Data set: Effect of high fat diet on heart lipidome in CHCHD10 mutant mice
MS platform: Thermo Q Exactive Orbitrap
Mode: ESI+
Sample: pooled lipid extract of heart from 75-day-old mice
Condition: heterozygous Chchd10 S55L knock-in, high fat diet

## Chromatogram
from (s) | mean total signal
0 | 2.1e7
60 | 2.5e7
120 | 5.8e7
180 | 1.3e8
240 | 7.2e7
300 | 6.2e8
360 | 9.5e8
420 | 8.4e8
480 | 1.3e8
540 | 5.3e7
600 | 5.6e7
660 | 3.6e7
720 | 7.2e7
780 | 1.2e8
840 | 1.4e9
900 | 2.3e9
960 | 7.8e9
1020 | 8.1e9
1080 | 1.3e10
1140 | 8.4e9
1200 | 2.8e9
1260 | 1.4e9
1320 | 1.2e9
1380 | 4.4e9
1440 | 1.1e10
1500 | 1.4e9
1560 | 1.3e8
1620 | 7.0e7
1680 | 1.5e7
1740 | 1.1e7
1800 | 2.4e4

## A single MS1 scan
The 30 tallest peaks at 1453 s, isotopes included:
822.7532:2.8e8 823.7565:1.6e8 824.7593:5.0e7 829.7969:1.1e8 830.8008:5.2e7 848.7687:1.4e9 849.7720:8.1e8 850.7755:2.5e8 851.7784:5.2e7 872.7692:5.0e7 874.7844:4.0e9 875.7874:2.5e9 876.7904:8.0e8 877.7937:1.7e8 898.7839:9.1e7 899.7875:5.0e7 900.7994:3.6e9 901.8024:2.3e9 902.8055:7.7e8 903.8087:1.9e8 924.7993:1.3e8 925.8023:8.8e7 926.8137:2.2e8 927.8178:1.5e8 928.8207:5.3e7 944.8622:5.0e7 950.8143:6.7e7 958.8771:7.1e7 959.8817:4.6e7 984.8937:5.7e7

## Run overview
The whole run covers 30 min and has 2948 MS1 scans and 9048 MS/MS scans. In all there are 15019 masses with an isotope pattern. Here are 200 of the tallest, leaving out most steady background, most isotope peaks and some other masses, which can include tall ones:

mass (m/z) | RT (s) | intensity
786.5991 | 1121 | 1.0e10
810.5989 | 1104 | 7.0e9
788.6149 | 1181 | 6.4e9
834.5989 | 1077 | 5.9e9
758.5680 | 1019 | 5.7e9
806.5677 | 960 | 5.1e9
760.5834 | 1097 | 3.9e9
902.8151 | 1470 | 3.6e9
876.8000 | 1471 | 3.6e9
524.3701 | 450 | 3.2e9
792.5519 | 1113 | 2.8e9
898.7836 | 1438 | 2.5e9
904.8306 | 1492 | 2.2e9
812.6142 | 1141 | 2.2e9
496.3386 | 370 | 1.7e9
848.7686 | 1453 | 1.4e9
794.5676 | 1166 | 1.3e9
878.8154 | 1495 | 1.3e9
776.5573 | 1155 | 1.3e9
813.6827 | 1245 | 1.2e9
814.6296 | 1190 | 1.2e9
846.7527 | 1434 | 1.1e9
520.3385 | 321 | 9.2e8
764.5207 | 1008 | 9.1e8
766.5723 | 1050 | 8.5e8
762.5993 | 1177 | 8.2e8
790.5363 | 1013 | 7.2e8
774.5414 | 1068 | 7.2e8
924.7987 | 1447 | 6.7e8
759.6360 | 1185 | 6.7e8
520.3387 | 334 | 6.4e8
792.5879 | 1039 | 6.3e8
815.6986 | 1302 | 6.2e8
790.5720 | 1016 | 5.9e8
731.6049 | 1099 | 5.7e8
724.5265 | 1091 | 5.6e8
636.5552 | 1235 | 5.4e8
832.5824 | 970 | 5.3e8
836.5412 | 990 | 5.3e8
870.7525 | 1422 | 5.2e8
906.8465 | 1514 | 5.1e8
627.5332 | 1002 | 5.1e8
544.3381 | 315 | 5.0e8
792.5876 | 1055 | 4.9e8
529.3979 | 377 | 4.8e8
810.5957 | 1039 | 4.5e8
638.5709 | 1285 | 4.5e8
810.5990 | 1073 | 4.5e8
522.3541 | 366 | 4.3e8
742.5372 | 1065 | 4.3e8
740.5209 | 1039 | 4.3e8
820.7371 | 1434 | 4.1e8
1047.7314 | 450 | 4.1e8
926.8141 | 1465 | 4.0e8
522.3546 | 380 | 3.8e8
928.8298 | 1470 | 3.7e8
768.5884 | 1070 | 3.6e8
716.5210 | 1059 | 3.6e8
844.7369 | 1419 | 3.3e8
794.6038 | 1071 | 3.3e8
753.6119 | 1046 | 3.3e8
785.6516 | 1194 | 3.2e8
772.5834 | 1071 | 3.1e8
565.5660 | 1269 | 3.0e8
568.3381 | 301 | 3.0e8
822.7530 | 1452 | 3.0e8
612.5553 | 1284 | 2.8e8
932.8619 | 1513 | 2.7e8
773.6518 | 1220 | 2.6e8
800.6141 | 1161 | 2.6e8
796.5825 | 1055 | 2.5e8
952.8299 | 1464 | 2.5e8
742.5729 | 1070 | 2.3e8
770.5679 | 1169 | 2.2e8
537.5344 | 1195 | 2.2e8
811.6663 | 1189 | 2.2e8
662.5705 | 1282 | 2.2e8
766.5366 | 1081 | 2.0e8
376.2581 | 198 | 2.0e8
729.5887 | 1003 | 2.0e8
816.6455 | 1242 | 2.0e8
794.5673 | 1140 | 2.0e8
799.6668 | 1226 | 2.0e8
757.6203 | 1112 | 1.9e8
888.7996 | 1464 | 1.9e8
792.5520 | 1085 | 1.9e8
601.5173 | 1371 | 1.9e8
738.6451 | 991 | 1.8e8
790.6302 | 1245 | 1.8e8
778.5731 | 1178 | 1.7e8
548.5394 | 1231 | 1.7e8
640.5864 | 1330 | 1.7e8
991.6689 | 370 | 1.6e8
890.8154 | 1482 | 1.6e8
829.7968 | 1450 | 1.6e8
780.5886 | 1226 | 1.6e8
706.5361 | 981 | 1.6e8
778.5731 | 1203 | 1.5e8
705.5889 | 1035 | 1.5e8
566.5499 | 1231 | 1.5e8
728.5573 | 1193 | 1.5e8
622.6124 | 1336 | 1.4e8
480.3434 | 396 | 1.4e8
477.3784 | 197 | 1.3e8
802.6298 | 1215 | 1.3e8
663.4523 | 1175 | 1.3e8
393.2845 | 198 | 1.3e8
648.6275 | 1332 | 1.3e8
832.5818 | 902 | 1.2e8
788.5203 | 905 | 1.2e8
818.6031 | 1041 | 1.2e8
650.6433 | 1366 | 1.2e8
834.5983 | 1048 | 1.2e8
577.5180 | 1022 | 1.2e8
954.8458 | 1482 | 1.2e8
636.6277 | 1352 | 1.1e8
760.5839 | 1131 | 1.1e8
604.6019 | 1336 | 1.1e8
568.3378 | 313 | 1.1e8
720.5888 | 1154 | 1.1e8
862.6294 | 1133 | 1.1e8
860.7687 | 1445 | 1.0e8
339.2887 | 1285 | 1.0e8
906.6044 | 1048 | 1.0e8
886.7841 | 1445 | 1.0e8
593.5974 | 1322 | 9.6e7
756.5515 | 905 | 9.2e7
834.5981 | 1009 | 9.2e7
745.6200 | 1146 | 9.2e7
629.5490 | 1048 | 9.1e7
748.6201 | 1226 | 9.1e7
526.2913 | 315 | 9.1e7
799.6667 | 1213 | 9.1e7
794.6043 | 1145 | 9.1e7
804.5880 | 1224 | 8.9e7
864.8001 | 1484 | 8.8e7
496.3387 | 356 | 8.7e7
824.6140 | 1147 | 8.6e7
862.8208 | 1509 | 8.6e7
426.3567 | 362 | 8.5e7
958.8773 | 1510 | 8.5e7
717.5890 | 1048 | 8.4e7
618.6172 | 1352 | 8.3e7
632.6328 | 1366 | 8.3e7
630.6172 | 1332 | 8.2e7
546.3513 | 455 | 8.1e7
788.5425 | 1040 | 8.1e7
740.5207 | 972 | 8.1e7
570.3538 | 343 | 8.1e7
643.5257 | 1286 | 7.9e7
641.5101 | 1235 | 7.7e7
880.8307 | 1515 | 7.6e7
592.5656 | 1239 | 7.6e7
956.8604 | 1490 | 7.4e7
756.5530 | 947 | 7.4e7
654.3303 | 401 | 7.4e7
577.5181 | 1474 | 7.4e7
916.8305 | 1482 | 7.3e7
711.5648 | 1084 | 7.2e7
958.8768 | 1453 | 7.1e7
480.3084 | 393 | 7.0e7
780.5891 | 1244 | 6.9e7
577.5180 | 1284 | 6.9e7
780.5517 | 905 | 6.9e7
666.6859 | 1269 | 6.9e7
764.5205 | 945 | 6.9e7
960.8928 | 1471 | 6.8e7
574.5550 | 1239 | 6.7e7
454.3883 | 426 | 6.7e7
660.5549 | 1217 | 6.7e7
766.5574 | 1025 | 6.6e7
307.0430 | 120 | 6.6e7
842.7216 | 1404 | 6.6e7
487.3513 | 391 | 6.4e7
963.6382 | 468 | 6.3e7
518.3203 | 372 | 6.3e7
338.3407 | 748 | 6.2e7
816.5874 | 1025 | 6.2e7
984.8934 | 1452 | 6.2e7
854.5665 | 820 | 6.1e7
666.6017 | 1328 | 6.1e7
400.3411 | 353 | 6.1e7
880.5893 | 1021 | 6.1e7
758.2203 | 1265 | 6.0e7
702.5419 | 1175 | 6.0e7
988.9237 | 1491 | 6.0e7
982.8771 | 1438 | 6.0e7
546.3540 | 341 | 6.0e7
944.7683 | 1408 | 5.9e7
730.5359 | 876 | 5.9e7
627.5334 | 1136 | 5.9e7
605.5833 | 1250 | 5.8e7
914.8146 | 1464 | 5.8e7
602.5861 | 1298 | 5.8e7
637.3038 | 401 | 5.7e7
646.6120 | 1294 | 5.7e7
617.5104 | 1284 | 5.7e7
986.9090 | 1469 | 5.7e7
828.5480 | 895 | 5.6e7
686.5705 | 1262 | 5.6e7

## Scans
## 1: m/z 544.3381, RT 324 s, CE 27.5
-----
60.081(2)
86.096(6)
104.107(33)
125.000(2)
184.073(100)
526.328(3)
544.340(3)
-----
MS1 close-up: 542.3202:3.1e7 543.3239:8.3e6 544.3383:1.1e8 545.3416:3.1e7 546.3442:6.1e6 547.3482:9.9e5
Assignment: Fragments are those of a lysophosphatidylcholine. Mass fits LPC 20:4, C28H50NO7P, as [M+H]+.
Peak formulas, by exact mass: 86.096: C5H12N+; 104.107: C5H14NO+; 544.340: precursor

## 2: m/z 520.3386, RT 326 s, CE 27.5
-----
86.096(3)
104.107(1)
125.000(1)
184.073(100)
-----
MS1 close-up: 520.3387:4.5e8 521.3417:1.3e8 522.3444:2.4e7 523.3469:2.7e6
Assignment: Likely the lipid LPC 18:2 (C26H50NO7P, [M+H]+).

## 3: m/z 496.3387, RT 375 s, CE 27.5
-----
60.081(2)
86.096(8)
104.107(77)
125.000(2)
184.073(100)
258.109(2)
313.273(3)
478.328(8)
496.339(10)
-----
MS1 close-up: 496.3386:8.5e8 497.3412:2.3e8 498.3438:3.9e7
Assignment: LPC 16:0, C24H50NO7P, [M+H]+; lysophosphatidylcholine by its class-specific fragments.
Peak formulas, by exact mass: 86.096: C5H12N+; 104.107: C5H14NO+; 478.328: C24H49NO6P+ loss of H2O; 496.339: precursor

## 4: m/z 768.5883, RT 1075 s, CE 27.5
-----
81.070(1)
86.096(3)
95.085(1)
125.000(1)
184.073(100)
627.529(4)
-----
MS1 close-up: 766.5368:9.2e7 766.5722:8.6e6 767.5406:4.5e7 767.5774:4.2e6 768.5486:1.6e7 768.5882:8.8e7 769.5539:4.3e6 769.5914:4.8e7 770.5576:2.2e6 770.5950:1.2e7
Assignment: [M+H]+ of PC O-36:4, C44H82NO7P (rule-based lipid annotation).

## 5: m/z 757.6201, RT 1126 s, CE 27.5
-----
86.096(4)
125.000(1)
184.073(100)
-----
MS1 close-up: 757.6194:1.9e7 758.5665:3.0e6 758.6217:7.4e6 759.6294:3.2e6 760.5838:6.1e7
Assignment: Lipid SM 38:2;O2 (C43H85N2O6P, [M+H]+); chains and positions are not fixed.

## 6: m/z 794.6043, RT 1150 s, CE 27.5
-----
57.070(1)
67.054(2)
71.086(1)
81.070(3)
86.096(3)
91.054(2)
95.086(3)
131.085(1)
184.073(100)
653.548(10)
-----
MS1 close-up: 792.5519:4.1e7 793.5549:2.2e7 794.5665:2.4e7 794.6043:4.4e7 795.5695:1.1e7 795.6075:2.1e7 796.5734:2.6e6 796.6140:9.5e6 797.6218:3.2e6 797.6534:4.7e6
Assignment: Lipid: PC O-38:5 (C46H84NO7P, [M+H]+).

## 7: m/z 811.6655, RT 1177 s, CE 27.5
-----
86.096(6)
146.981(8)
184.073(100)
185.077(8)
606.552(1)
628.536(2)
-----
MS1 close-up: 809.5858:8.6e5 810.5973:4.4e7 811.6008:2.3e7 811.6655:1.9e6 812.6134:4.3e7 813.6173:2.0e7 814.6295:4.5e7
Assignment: Lipid SM 42:3;O2 (C47H91N2O6P, [M+H]+); chains and positions are not fixed.
Peak formulas, by exact mass: 86.096: C5H12N+

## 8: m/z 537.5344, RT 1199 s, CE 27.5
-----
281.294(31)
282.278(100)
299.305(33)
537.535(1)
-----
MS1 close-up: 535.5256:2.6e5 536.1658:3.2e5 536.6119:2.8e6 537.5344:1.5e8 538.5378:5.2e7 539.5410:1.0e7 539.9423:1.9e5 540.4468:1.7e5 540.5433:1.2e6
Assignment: Likely N-[2-(hexadecanoylamino)ethyl]hexadecanamide, CCCCCCCCCCCCCCCC(=O)NCCNC(=O)CCCCCCCCCCCCCCC or a close isomer (C34H68N2O2, [M+H]+).
Peak formulas, by exact mass: 281.294: C18H37N2+; 282.278: C18H36NO+; 299.305: C18H39N2O+; 537.535: precursor

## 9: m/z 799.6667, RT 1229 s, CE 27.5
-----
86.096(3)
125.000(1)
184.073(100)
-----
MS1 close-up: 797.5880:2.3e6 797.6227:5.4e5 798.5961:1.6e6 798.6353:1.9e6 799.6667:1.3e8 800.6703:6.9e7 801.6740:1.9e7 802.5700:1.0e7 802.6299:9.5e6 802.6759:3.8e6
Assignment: Lipid SM 41:2;O2 (C46H91N2O6P, [M+H]+); chains and positions are not fixed.

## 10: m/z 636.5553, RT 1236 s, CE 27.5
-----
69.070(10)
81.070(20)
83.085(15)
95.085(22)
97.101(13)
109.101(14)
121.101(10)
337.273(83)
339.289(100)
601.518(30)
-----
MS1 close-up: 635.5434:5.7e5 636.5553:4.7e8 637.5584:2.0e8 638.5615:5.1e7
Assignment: The fragments point to diacylglycerol: DG 18:1_18:2, C39H70O5, [M+NH4]+.
Peak formulas, by exact mass: 69.070: C5H9+; 81.070: C6H9+; 83.085: C6H11+; 95.085: C7H11+; 97.101: C7H13+; 109.101: C8H13+; 121.101: C9H13+; 337.273: C21H37O3+; 339.289: C21H39O3+; 601.518: C39H69O4+ loss of H2O + NH3

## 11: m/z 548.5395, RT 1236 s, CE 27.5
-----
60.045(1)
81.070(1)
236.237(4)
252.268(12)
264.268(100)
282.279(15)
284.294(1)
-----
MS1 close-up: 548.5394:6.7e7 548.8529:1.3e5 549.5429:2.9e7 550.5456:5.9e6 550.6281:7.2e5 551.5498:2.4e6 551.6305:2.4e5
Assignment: Cer 18:1;O2/18:0, C36H71NO3, [M+H-H2O]+; ceramide by its class-specific fragments.
Peak formulas, by exact mass: 236.237: C16H30N+; 252.268: C17H34N+; 264.268: C18H34N+; 282.279: C18H36NO+

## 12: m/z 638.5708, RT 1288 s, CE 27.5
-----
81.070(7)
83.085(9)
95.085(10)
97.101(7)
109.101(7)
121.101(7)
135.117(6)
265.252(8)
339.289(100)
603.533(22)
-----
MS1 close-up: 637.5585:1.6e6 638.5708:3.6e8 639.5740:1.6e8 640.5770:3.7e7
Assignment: diacylglycerol; DG 18:1_18:1; C39H72O5; [M+NH4]+.
Peak formulas, by exact mass: 81.070: C6H9+; 83.085: C6H11+; 95.085: C7H11+; 97.101: C7H13+; 109.101: C8H13+; 121.101: C9H13+; 135.117: C10H15+; 265.252: C18H33O+; 339.289: C21H39O3+; 603.533: C39H71O4+ loss of H2O + NH3

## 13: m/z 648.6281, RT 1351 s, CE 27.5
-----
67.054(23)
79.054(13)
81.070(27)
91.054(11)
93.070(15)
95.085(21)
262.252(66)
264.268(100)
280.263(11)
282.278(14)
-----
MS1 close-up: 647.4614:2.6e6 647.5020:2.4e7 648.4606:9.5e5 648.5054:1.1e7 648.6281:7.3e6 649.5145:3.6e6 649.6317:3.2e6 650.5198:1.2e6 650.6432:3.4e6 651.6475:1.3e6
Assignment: Lipid Cer 42:2;O2 (C42H81NO3, [M+H]+); chains and positions are not fixed.
Peak formulas, by exact mass: 67.054: C5H7+; 79.054: C6H7+; 81.070: C6H9+; 91.054: C7H7+; 93.070: C7H9+; 95.085: C7H11+; 262.252: C18H32N+; 264.268: C18H34N+; 280.263: C18H34NO+; 282.278: C18H36NO+

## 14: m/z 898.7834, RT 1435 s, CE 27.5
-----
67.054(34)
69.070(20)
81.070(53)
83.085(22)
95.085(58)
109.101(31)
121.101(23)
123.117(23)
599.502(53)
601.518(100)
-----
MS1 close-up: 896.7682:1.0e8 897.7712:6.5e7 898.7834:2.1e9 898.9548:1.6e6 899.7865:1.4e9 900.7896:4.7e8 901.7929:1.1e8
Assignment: triacylglycerol; TG 54:5; C57H100O6; [M+NH4]+. Only the total of carbons and double bonds is known.
Peak formulas, by exact mass: 67.054: C5H7+; 69.070: C5H9+; 81.070: C6H9+; 83.085: C6H11+; 95.085: C7H11+; 109.101: C8H13+; 121.101: C9H13+; 123.117: C9H15+; 599.502: C39H67O4+; 601.518: C39H69O4+

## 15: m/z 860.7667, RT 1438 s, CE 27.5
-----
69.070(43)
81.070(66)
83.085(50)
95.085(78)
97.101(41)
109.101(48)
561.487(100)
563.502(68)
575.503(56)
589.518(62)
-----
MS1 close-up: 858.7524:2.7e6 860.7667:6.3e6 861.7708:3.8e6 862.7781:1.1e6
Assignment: triacylglycerol; TG 51:3; C54H98O6; [M+NH4]+. Only the total of carbons and double bonds is known.
Peak formulas, by exact mass: 69.070: C5H9+; 81.070: C6H9+; 83.085: C6H11+; 95.085: C7H11+; 97.101: C7H13+; 109.101: C8H13+; 561.487: C36H65O4+; 563.502: C36H67O4+; 575.503: C37H67O4+; 589.518: C38H69O4+

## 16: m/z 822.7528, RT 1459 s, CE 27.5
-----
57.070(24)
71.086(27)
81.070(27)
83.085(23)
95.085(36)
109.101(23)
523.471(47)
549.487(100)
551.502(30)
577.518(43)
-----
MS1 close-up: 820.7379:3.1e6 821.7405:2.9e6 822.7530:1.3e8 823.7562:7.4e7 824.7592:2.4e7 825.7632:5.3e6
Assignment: Level 3: TG 48:1 | C51H96O6 | [M+NH4]+. Sum composition; the individual chains are not resolved.
Peak formulas, by exact mass: 57.070: C4H9+; 71.086: C5H11+; 81.070: C6H9+; 83.085: C6H11+; 95.085: C7H11+; 109.101: C8H13+; 523.471: C33H63O4+; 549.487: C35H65O4+; 551.502: C35H67O4+; 577.518: C37H69O4+

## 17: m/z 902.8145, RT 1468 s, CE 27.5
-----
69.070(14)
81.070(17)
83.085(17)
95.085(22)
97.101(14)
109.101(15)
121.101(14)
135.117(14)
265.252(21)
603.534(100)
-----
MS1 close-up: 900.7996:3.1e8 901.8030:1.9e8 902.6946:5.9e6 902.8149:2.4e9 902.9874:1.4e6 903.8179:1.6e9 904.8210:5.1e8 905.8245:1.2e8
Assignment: Lipid: TG 54:3 (C57H104O6, [M+NH4]+). Only the total of carbons and double bonds is known.
Peak formulas, by exact mass: 69.070: C5H9+; 81.070: C6H9+; 83.085: C6H11+; 95.085: C7H11+; 97.101: C7H13+; 109.101: C8H13+; 121.101: C9H13+; 135.117: C10H15+; 265.252: C18H33O+; 603.534: C39H71O4+

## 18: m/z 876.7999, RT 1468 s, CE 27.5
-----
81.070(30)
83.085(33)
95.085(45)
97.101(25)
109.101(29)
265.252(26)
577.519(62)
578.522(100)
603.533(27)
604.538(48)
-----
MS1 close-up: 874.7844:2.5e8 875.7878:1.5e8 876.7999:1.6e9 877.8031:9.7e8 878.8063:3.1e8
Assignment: Level 3: TG 52:2 | C55H102O6 | [M+NH4]+.
Peak formulas, by exact mass: 81.070: C6H9+; 83.085: C6H11+; 95.085: C7H11+; 97.101: C7H13+; 109.101: C8H13+; 265.252: C18H33O+; 577.519: C37H69O4+; 603.533: C39H71O4+

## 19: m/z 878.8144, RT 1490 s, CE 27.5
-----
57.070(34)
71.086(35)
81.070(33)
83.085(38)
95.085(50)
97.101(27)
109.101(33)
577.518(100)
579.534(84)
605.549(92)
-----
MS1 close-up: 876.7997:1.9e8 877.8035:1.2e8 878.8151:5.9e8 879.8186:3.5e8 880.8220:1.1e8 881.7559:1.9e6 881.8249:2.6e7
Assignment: Lipid: TG 52:1 (C55H104O6, [M+NH4]+).
Peak formulas, by exact mass: 57.070: C4H9+; 71.086: C5H11+; 81.070: C6H9+; 83.085: C6H11+; 95.085: C7H11+; 97.101: C7H13+; 109.101: C8H13+; 577.518: C37H69O4+; 579.534: C37H71O4+; 605.549: C39H73O4+

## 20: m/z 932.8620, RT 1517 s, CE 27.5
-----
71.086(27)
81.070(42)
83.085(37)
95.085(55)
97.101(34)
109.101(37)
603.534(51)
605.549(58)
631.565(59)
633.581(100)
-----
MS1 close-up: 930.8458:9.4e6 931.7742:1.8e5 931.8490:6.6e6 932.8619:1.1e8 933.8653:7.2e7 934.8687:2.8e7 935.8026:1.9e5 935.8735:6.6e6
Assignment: triacylglycerol; TG 56:2; C59H110O6; [M+NH4]+.
Peak formulas, by exact mass: 71.086: C5H11+; 81.070: C6H9+; 83.085: C6H11+; 95.085: C7H11+; 97.101: C7H13+; 109.101: C8H13+; 603.534: C39H71O4+; 605.549: C39H73O4+; 631.565: C41H75O4+; 633.581: C41H77O4+

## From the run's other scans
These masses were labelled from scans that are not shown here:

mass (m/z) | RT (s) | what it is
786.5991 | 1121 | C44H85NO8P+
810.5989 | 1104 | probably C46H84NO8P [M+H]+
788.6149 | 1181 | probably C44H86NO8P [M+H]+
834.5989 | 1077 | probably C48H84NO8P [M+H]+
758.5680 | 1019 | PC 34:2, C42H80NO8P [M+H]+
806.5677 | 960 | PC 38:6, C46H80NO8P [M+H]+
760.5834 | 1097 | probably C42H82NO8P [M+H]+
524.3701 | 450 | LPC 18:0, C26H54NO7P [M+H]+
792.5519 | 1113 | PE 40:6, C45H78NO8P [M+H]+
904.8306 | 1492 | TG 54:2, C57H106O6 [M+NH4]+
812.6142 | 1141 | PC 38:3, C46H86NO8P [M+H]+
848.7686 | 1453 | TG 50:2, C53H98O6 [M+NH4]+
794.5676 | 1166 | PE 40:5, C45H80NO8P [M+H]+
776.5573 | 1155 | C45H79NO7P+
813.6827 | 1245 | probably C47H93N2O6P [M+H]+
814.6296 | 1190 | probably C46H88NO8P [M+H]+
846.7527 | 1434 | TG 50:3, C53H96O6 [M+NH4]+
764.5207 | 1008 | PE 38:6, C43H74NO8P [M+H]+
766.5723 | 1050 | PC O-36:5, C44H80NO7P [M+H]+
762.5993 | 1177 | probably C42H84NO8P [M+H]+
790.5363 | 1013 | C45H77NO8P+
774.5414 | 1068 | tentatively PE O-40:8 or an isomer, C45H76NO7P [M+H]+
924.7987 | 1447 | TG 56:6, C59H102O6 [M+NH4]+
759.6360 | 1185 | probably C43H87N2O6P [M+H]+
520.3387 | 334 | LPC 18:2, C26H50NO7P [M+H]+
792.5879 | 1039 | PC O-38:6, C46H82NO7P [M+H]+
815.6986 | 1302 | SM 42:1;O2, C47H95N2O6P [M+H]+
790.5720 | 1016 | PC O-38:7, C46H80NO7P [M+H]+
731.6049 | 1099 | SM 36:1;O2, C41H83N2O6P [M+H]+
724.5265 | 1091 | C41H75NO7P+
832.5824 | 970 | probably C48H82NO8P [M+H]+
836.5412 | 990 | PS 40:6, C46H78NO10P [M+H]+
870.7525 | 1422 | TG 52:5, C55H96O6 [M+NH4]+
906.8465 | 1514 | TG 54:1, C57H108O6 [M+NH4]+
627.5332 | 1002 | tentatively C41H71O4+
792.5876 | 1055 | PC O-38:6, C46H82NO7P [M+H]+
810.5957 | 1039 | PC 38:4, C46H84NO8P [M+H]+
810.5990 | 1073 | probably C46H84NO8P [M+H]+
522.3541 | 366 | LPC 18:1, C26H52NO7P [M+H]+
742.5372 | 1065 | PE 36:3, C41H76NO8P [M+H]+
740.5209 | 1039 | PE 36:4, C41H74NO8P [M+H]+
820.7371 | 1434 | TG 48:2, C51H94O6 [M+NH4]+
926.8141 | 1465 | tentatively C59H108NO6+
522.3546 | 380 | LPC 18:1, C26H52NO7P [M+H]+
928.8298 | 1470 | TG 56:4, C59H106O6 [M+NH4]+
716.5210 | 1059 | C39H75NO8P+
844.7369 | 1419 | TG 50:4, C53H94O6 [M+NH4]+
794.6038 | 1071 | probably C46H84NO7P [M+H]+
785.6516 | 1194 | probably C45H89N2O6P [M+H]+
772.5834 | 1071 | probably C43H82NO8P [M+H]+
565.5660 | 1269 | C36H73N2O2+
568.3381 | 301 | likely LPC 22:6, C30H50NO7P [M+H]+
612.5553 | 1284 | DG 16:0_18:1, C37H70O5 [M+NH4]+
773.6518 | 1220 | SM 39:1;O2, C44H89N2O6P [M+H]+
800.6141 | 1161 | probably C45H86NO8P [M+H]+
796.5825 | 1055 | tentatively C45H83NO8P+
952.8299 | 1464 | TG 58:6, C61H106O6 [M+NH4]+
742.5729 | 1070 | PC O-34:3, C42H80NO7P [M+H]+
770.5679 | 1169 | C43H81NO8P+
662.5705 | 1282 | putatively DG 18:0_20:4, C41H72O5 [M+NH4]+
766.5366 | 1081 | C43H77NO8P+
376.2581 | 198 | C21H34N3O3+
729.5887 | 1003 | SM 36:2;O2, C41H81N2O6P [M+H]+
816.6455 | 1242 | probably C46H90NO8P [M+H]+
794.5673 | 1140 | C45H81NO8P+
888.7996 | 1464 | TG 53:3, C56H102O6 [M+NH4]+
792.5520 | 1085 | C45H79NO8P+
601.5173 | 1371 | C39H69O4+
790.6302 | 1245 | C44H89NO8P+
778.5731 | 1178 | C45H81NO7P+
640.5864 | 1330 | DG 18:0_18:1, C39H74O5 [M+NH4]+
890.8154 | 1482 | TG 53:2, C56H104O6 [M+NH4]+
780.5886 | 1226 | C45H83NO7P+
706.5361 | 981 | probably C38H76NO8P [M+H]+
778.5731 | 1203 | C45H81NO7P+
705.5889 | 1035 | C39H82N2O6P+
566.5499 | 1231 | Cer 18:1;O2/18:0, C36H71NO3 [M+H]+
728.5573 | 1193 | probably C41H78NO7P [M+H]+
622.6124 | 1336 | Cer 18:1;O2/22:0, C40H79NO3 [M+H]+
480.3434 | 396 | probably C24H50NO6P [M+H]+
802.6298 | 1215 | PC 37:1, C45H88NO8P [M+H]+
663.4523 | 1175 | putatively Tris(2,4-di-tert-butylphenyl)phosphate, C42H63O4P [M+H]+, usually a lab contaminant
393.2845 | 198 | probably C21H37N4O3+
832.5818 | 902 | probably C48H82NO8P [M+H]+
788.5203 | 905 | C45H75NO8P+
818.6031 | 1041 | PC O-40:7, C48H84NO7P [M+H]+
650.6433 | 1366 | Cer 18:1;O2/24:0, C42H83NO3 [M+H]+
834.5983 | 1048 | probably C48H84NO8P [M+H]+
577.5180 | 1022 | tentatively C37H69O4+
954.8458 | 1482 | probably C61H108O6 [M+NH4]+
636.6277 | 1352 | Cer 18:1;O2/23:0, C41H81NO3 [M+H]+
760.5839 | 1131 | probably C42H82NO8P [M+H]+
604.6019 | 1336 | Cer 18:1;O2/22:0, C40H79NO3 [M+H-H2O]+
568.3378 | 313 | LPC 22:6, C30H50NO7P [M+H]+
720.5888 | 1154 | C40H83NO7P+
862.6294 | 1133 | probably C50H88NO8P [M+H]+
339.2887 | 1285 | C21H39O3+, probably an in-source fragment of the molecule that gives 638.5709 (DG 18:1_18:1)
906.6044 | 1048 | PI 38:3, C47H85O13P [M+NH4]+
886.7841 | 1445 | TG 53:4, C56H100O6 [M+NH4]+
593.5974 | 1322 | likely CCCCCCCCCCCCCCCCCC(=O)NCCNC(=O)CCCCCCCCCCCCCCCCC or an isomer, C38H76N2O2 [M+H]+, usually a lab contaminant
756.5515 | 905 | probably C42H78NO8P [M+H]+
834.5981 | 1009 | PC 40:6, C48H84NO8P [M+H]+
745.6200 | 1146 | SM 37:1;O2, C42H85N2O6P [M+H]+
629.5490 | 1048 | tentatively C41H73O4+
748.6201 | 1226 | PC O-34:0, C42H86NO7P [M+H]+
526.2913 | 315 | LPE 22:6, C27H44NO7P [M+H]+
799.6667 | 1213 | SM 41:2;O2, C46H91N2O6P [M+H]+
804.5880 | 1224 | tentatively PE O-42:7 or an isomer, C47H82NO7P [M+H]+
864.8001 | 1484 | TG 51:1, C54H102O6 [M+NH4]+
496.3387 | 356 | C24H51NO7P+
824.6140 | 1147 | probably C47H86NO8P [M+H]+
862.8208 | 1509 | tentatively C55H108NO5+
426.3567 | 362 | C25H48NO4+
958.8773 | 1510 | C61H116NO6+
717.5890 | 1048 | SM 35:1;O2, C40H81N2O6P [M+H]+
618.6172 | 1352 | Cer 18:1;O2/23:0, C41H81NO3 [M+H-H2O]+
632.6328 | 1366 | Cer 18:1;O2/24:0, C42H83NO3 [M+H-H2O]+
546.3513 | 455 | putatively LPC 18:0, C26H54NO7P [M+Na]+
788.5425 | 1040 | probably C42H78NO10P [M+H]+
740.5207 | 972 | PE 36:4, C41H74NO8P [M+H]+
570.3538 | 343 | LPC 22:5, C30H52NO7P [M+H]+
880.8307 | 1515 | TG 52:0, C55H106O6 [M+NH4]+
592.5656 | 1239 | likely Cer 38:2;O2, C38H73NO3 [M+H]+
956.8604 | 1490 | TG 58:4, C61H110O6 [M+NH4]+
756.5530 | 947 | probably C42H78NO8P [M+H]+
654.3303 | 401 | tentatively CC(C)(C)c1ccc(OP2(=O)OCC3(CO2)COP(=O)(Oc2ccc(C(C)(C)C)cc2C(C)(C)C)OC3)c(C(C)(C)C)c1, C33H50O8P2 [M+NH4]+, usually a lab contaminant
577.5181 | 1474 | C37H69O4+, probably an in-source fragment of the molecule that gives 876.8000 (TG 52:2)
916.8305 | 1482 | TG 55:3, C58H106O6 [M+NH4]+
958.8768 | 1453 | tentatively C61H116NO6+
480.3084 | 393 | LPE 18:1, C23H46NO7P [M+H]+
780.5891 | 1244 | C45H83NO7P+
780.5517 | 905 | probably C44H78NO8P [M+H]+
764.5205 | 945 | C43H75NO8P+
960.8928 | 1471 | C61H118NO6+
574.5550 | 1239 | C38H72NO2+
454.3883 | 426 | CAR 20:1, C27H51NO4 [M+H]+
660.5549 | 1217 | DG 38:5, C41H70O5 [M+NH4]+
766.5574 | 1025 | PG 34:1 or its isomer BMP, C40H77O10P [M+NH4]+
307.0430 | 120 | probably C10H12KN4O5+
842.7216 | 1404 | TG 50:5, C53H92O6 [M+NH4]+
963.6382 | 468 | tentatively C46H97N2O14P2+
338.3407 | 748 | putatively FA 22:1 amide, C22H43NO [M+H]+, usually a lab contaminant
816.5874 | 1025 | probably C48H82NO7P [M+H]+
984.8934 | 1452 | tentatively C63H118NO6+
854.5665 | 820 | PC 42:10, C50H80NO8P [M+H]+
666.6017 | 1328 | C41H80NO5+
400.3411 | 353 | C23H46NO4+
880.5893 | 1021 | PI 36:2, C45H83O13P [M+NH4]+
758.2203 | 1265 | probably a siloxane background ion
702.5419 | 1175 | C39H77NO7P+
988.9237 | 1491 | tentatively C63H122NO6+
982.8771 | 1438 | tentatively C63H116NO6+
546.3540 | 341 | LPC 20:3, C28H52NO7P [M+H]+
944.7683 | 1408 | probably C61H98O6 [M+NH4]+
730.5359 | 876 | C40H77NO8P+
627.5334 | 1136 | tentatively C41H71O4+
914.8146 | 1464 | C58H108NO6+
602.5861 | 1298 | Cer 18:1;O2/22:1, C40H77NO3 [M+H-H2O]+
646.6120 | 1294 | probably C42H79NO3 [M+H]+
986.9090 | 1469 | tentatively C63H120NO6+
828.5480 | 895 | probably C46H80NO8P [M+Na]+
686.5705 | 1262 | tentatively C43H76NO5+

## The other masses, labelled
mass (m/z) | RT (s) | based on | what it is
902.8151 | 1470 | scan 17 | TG 54:3, C57H104O6 [M+NH4]+
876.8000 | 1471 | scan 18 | TG 52:2, C55H102O6 [M+NH4]+
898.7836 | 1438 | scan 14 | TG 54:5, C57H100O6 [M+NH4]+
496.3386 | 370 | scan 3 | LPC 16:0, C24H50NO7P [M+H]+
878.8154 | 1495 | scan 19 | TG 52:1, C55H104O6 [M+NH4]+
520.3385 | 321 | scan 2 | likely LPC 18:2, C26H50NO7P [M+H]+
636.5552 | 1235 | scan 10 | DG 18:1_18:2, C39H70O5 [M+NH4]+
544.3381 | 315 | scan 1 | LPC 20:4, C28H50NO7P [M+H]+
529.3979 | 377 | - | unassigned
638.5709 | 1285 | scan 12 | DG 18:1_18:1, C39H72O5 [M+NH4]+
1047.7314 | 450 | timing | probably [2M+H]+ of the molecule that gives 524.3701 (LPC 18:0)
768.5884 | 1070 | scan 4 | PC O-36:4, C44H82NO7P [M+H]+
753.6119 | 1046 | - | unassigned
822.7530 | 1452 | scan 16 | TG 48:1, C51H96O6 [M+NH4]+
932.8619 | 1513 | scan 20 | TG 56:2, C59H110O6 [M+NH4]+
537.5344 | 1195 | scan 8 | likely N-[2-(hexadecanoylamino)ethyl]hexadecanamide or an isomer, C34H68N2O2 [M+H]+, usually a lab contaminant
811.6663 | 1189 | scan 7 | SM 42:3;O2, C47H91N2O6P [M+H]+
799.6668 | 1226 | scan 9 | SM 41:2;O2, C46H91N2O6P [M+H]+
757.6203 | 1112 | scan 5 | SM 38:2;O2, C43H85N2O6P [M+H]+
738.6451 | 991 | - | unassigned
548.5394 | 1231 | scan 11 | Cer 18:1;O2/18:0, C36H71NO3 [M+H-H2O]+
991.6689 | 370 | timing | probably [2M+H]+ of the molecule that gives 496.3386 (LPC 16:0)
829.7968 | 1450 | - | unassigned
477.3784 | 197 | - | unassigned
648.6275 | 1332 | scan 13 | Cer 42:2;O2, C42H81NO3 [M+H]+
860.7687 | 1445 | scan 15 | TG 51:3, C54H98O6 [M+NH4]+
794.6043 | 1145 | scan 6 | PC O-38:5, C46H84NO7P [M+H]+
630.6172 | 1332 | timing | probably [M+H-H2O]+ of the molecule that gives 648.6275 (Cer 42:2;O2)
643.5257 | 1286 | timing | probably [M+Na]+ of the molecule that gives 638.5709 (DG 18:1_18:1)
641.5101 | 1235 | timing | probably [M+Na]+ of the molecule that gives 636.5552 (DG 18:1_18:2)
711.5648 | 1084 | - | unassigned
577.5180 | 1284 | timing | probably [M+H-H2O]+ of the molecule that gives 612.5553 (DG 16:0_18:1)
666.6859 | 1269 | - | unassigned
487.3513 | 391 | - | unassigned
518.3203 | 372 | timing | probably [M+Na]+ of the molecule that gives 496.3386 (LPC 16:0)
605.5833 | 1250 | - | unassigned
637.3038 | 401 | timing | probably [M+H]+ of the molecule that gives 654.3303 (C33H50O8P2), usually a lab contaminant
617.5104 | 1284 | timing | probably [M+Na]+ of the molecule that gives 612.5553 (DG 16:0_18:1)

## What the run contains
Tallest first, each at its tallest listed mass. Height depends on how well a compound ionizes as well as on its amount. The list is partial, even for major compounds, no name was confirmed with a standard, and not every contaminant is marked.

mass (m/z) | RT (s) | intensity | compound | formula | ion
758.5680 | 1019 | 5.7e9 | PC 34:2 | C42H80NO8P | [M+H]+
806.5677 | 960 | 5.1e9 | PC 38:6 | C46H80NO8P | [M+H]+
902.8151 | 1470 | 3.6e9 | TG 54:3 | C57H104O6 | [M+NH4]+
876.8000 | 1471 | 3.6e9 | TG 52:2 | C55H102O6 | [M+NH4]+
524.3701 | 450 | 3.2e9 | LPC 18:0 | C26H54NO7P | [M+H]+
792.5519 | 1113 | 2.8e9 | PE 40:6 | C45H78NO8P | [M+H]+
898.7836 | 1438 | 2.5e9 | TG 54:5 | C57H100O6 | [M+NH4]+
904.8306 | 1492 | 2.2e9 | TG 54:2 | C57H106O6 | [M+NH4]+
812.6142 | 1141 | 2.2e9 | PC 38:3 | C46H86NO8P | [M+H]+
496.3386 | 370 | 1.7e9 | LPC 16:0 | C24H50NO7P | [M+H]+
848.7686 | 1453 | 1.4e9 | TG 50:2 | C53H98O6 | [M+NH4]+
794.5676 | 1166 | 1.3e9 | PE 40:5 | C45H80NO8P | [M+H]+
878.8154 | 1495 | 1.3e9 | TG 52:1 | C55H104O6 | [M+NH4]+
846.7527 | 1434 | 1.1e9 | TG 50:3 | C53H96O6 | [M+NH4]+
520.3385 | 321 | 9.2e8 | likely LPC 18:2 | C26H50NO7P | [M+H]+
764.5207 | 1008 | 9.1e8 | PE 38:6 | C43H74NO8P | [M+H]+
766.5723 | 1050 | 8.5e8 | PC O-36:5 | C44H80NO7P | [M+H]+
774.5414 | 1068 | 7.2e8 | tentatively PE O-40:8 or an isomer | C45H76NO7P | [M+H]+
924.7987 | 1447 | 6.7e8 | TG 56:6 | C59H102O6 | [M+NH4]+
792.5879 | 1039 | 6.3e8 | PC O-38:6 | C46H82NO7P | [M+H]+
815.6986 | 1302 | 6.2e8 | SM 42:1;O2 | C47H95N2O6P | [M+H]+
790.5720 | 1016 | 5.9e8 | PC O-38:7 | C46H80NO7P | [M+H]+
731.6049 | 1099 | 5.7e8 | SM 36:1;O2 | C41H83N2O6P | [M+H]+
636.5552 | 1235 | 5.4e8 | DG 18:1_18:2 | C39H70O5 | [M+NH4]+
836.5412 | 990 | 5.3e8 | PS 40:6 | C46H78NO10P | [M+H]+
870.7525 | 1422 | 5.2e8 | TG 52:5 | C55H96O6 | [M+NH4]+
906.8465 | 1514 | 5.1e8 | TG 54:1 | C57H108O6 | [M+NH4]+
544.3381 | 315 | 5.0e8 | LPC 20:4 | C28H50NO7P | [M+H]+
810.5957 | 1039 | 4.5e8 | PC 38:4 | C46H84NO8P | [M+H]+
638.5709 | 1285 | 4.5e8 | DG 18:1_18:1 | C39H72O5 | [M+NH4]+
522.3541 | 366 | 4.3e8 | LPC 18:1 | C26H52NO7P | [M+H]+
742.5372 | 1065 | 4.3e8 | PE 36:3 | C41H76NO8P | [M+H]+
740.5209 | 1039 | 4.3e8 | PE 36:4 | C41H74NO8P | [M+H]+
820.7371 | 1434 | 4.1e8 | TG 48:2 | C51H94O6 | [M+NH4]+
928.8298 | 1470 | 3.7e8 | TG 56:4 | C59H106O6 | [M+NH4]+
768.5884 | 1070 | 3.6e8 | PC O-36:4 | C44H82NO7P | [M+H]+
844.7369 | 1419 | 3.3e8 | TG 50:4 | C53H94O6 | [M+NH4]+
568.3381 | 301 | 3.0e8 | likely LPC 22:6 | C30H50NO7P | [M+H]+
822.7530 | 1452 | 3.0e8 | TG 48:1 | C51H96O6 | [M+NH4]+
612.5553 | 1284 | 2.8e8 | DG 16:0_18:1 | C37H70O5 | [M+NH4]+
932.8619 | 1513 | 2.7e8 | TG 56:2 | C59H110O6 | [M+NH4]+
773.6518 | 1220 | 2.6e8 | SM 39:1;O2 | C44H89N2O6P | [M+H]+
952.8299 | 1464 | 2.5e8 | TG 58:6 | C61H106O6 | [M+NH4]+
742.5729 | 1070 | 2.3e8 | PC O-34:3 | C42H80NO7P | [M+H]+
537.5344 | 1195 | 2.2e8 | likely N-[2-(hexadecanoylamino)ethyl]hexadecanamide or an isomer, usually a lab contaminant | C34H68N2O2 | [M+H]+
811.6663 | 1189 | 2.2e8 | SM 42:3;O2 | C47H91N2O6P | [M+H]+
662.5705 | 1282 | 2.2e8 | putatively DG 18:0_20:4 | C41H72O5 | [M+NH4]+
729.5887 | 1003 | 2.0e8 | SM 36:2;O2 | C41H81N2O6P | [M+H]+
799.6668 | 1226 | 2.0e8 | SM 41:2;O2 | C46H91N2O6P | [M+H]+
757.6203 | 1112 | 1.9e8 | SM 38:2;O2 | C43H85N2O6P | [M+H]+
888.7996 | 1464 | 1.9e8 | TG 53:3 | C56H102O6 | [M+NH4]+
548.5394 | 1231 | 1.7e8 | Cer 18:1;O2/18:0 | C36H71NO3 | [M+H-H2O]+
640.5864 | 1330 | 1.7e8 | DG 18:0_18:1 | C39H74O5 | [M+NH4]+
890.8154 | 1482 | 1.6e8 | TG 53:2 | C56H104O6 | [M+NH4]+
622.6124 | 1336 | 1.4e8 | Cer 18:1;O2/22:0 | C40H79NO3 | [M+H]+
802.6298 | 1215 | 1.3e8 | PC 37:1 | C45H88NO8P | [M+H]+
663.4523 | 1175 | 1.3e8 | putatively Tris(2,4-di-tert-butylphenyl)phosphate, usually a lab contaminant | C42H63O4P | [M+H]+
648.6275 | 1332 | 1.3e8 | Cer 42:2;O2 | C42H81NO3 | [M+H]+
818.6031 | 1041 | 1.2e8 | PC O-40:7 | C48H84NO7P | [M+H]+
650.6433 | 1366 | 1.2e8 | Cer 18:1;O2/24:0 | C42H83NO3 | [M+H]+
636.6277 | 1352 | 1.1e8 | Cer 18:1;O2/23:0 | C41H81NO3 | [M+H]+
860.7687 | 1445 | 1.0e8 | TG 51:3 | C54H98O6 | [M+NH4]+
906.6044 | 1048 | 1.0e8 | PI 38:3 | C47H85O13P | [M+NH4]+
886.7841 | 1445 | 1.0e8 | TG 53:4 | C56H100O6 | [M+NH4]+
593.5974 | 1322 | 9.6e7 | likely CCCCCCCCCCCCCCCCCC(=O)NCCNC(=O)CCCCCCCCCCCCCCCCC or an isomer, usually a lab contaminant | C38H76N2O2 | [M+H]+
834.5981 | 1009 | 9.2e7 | PC 40:6 | C48H84NO8P | [M+H]+
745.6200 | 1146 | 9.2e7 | SM 37:1;O2 | C42H85N2O6P | [M+H]+
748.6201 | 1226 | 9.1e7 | PC O-34:0 | C42H86NO7P | [M+H]+
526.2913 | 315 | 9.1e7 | LPE 22:6 | C27H44NO7P | [M+H]+
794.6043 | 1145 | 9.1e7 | PC O-38:5 | C46H84NO7P | [M+H]+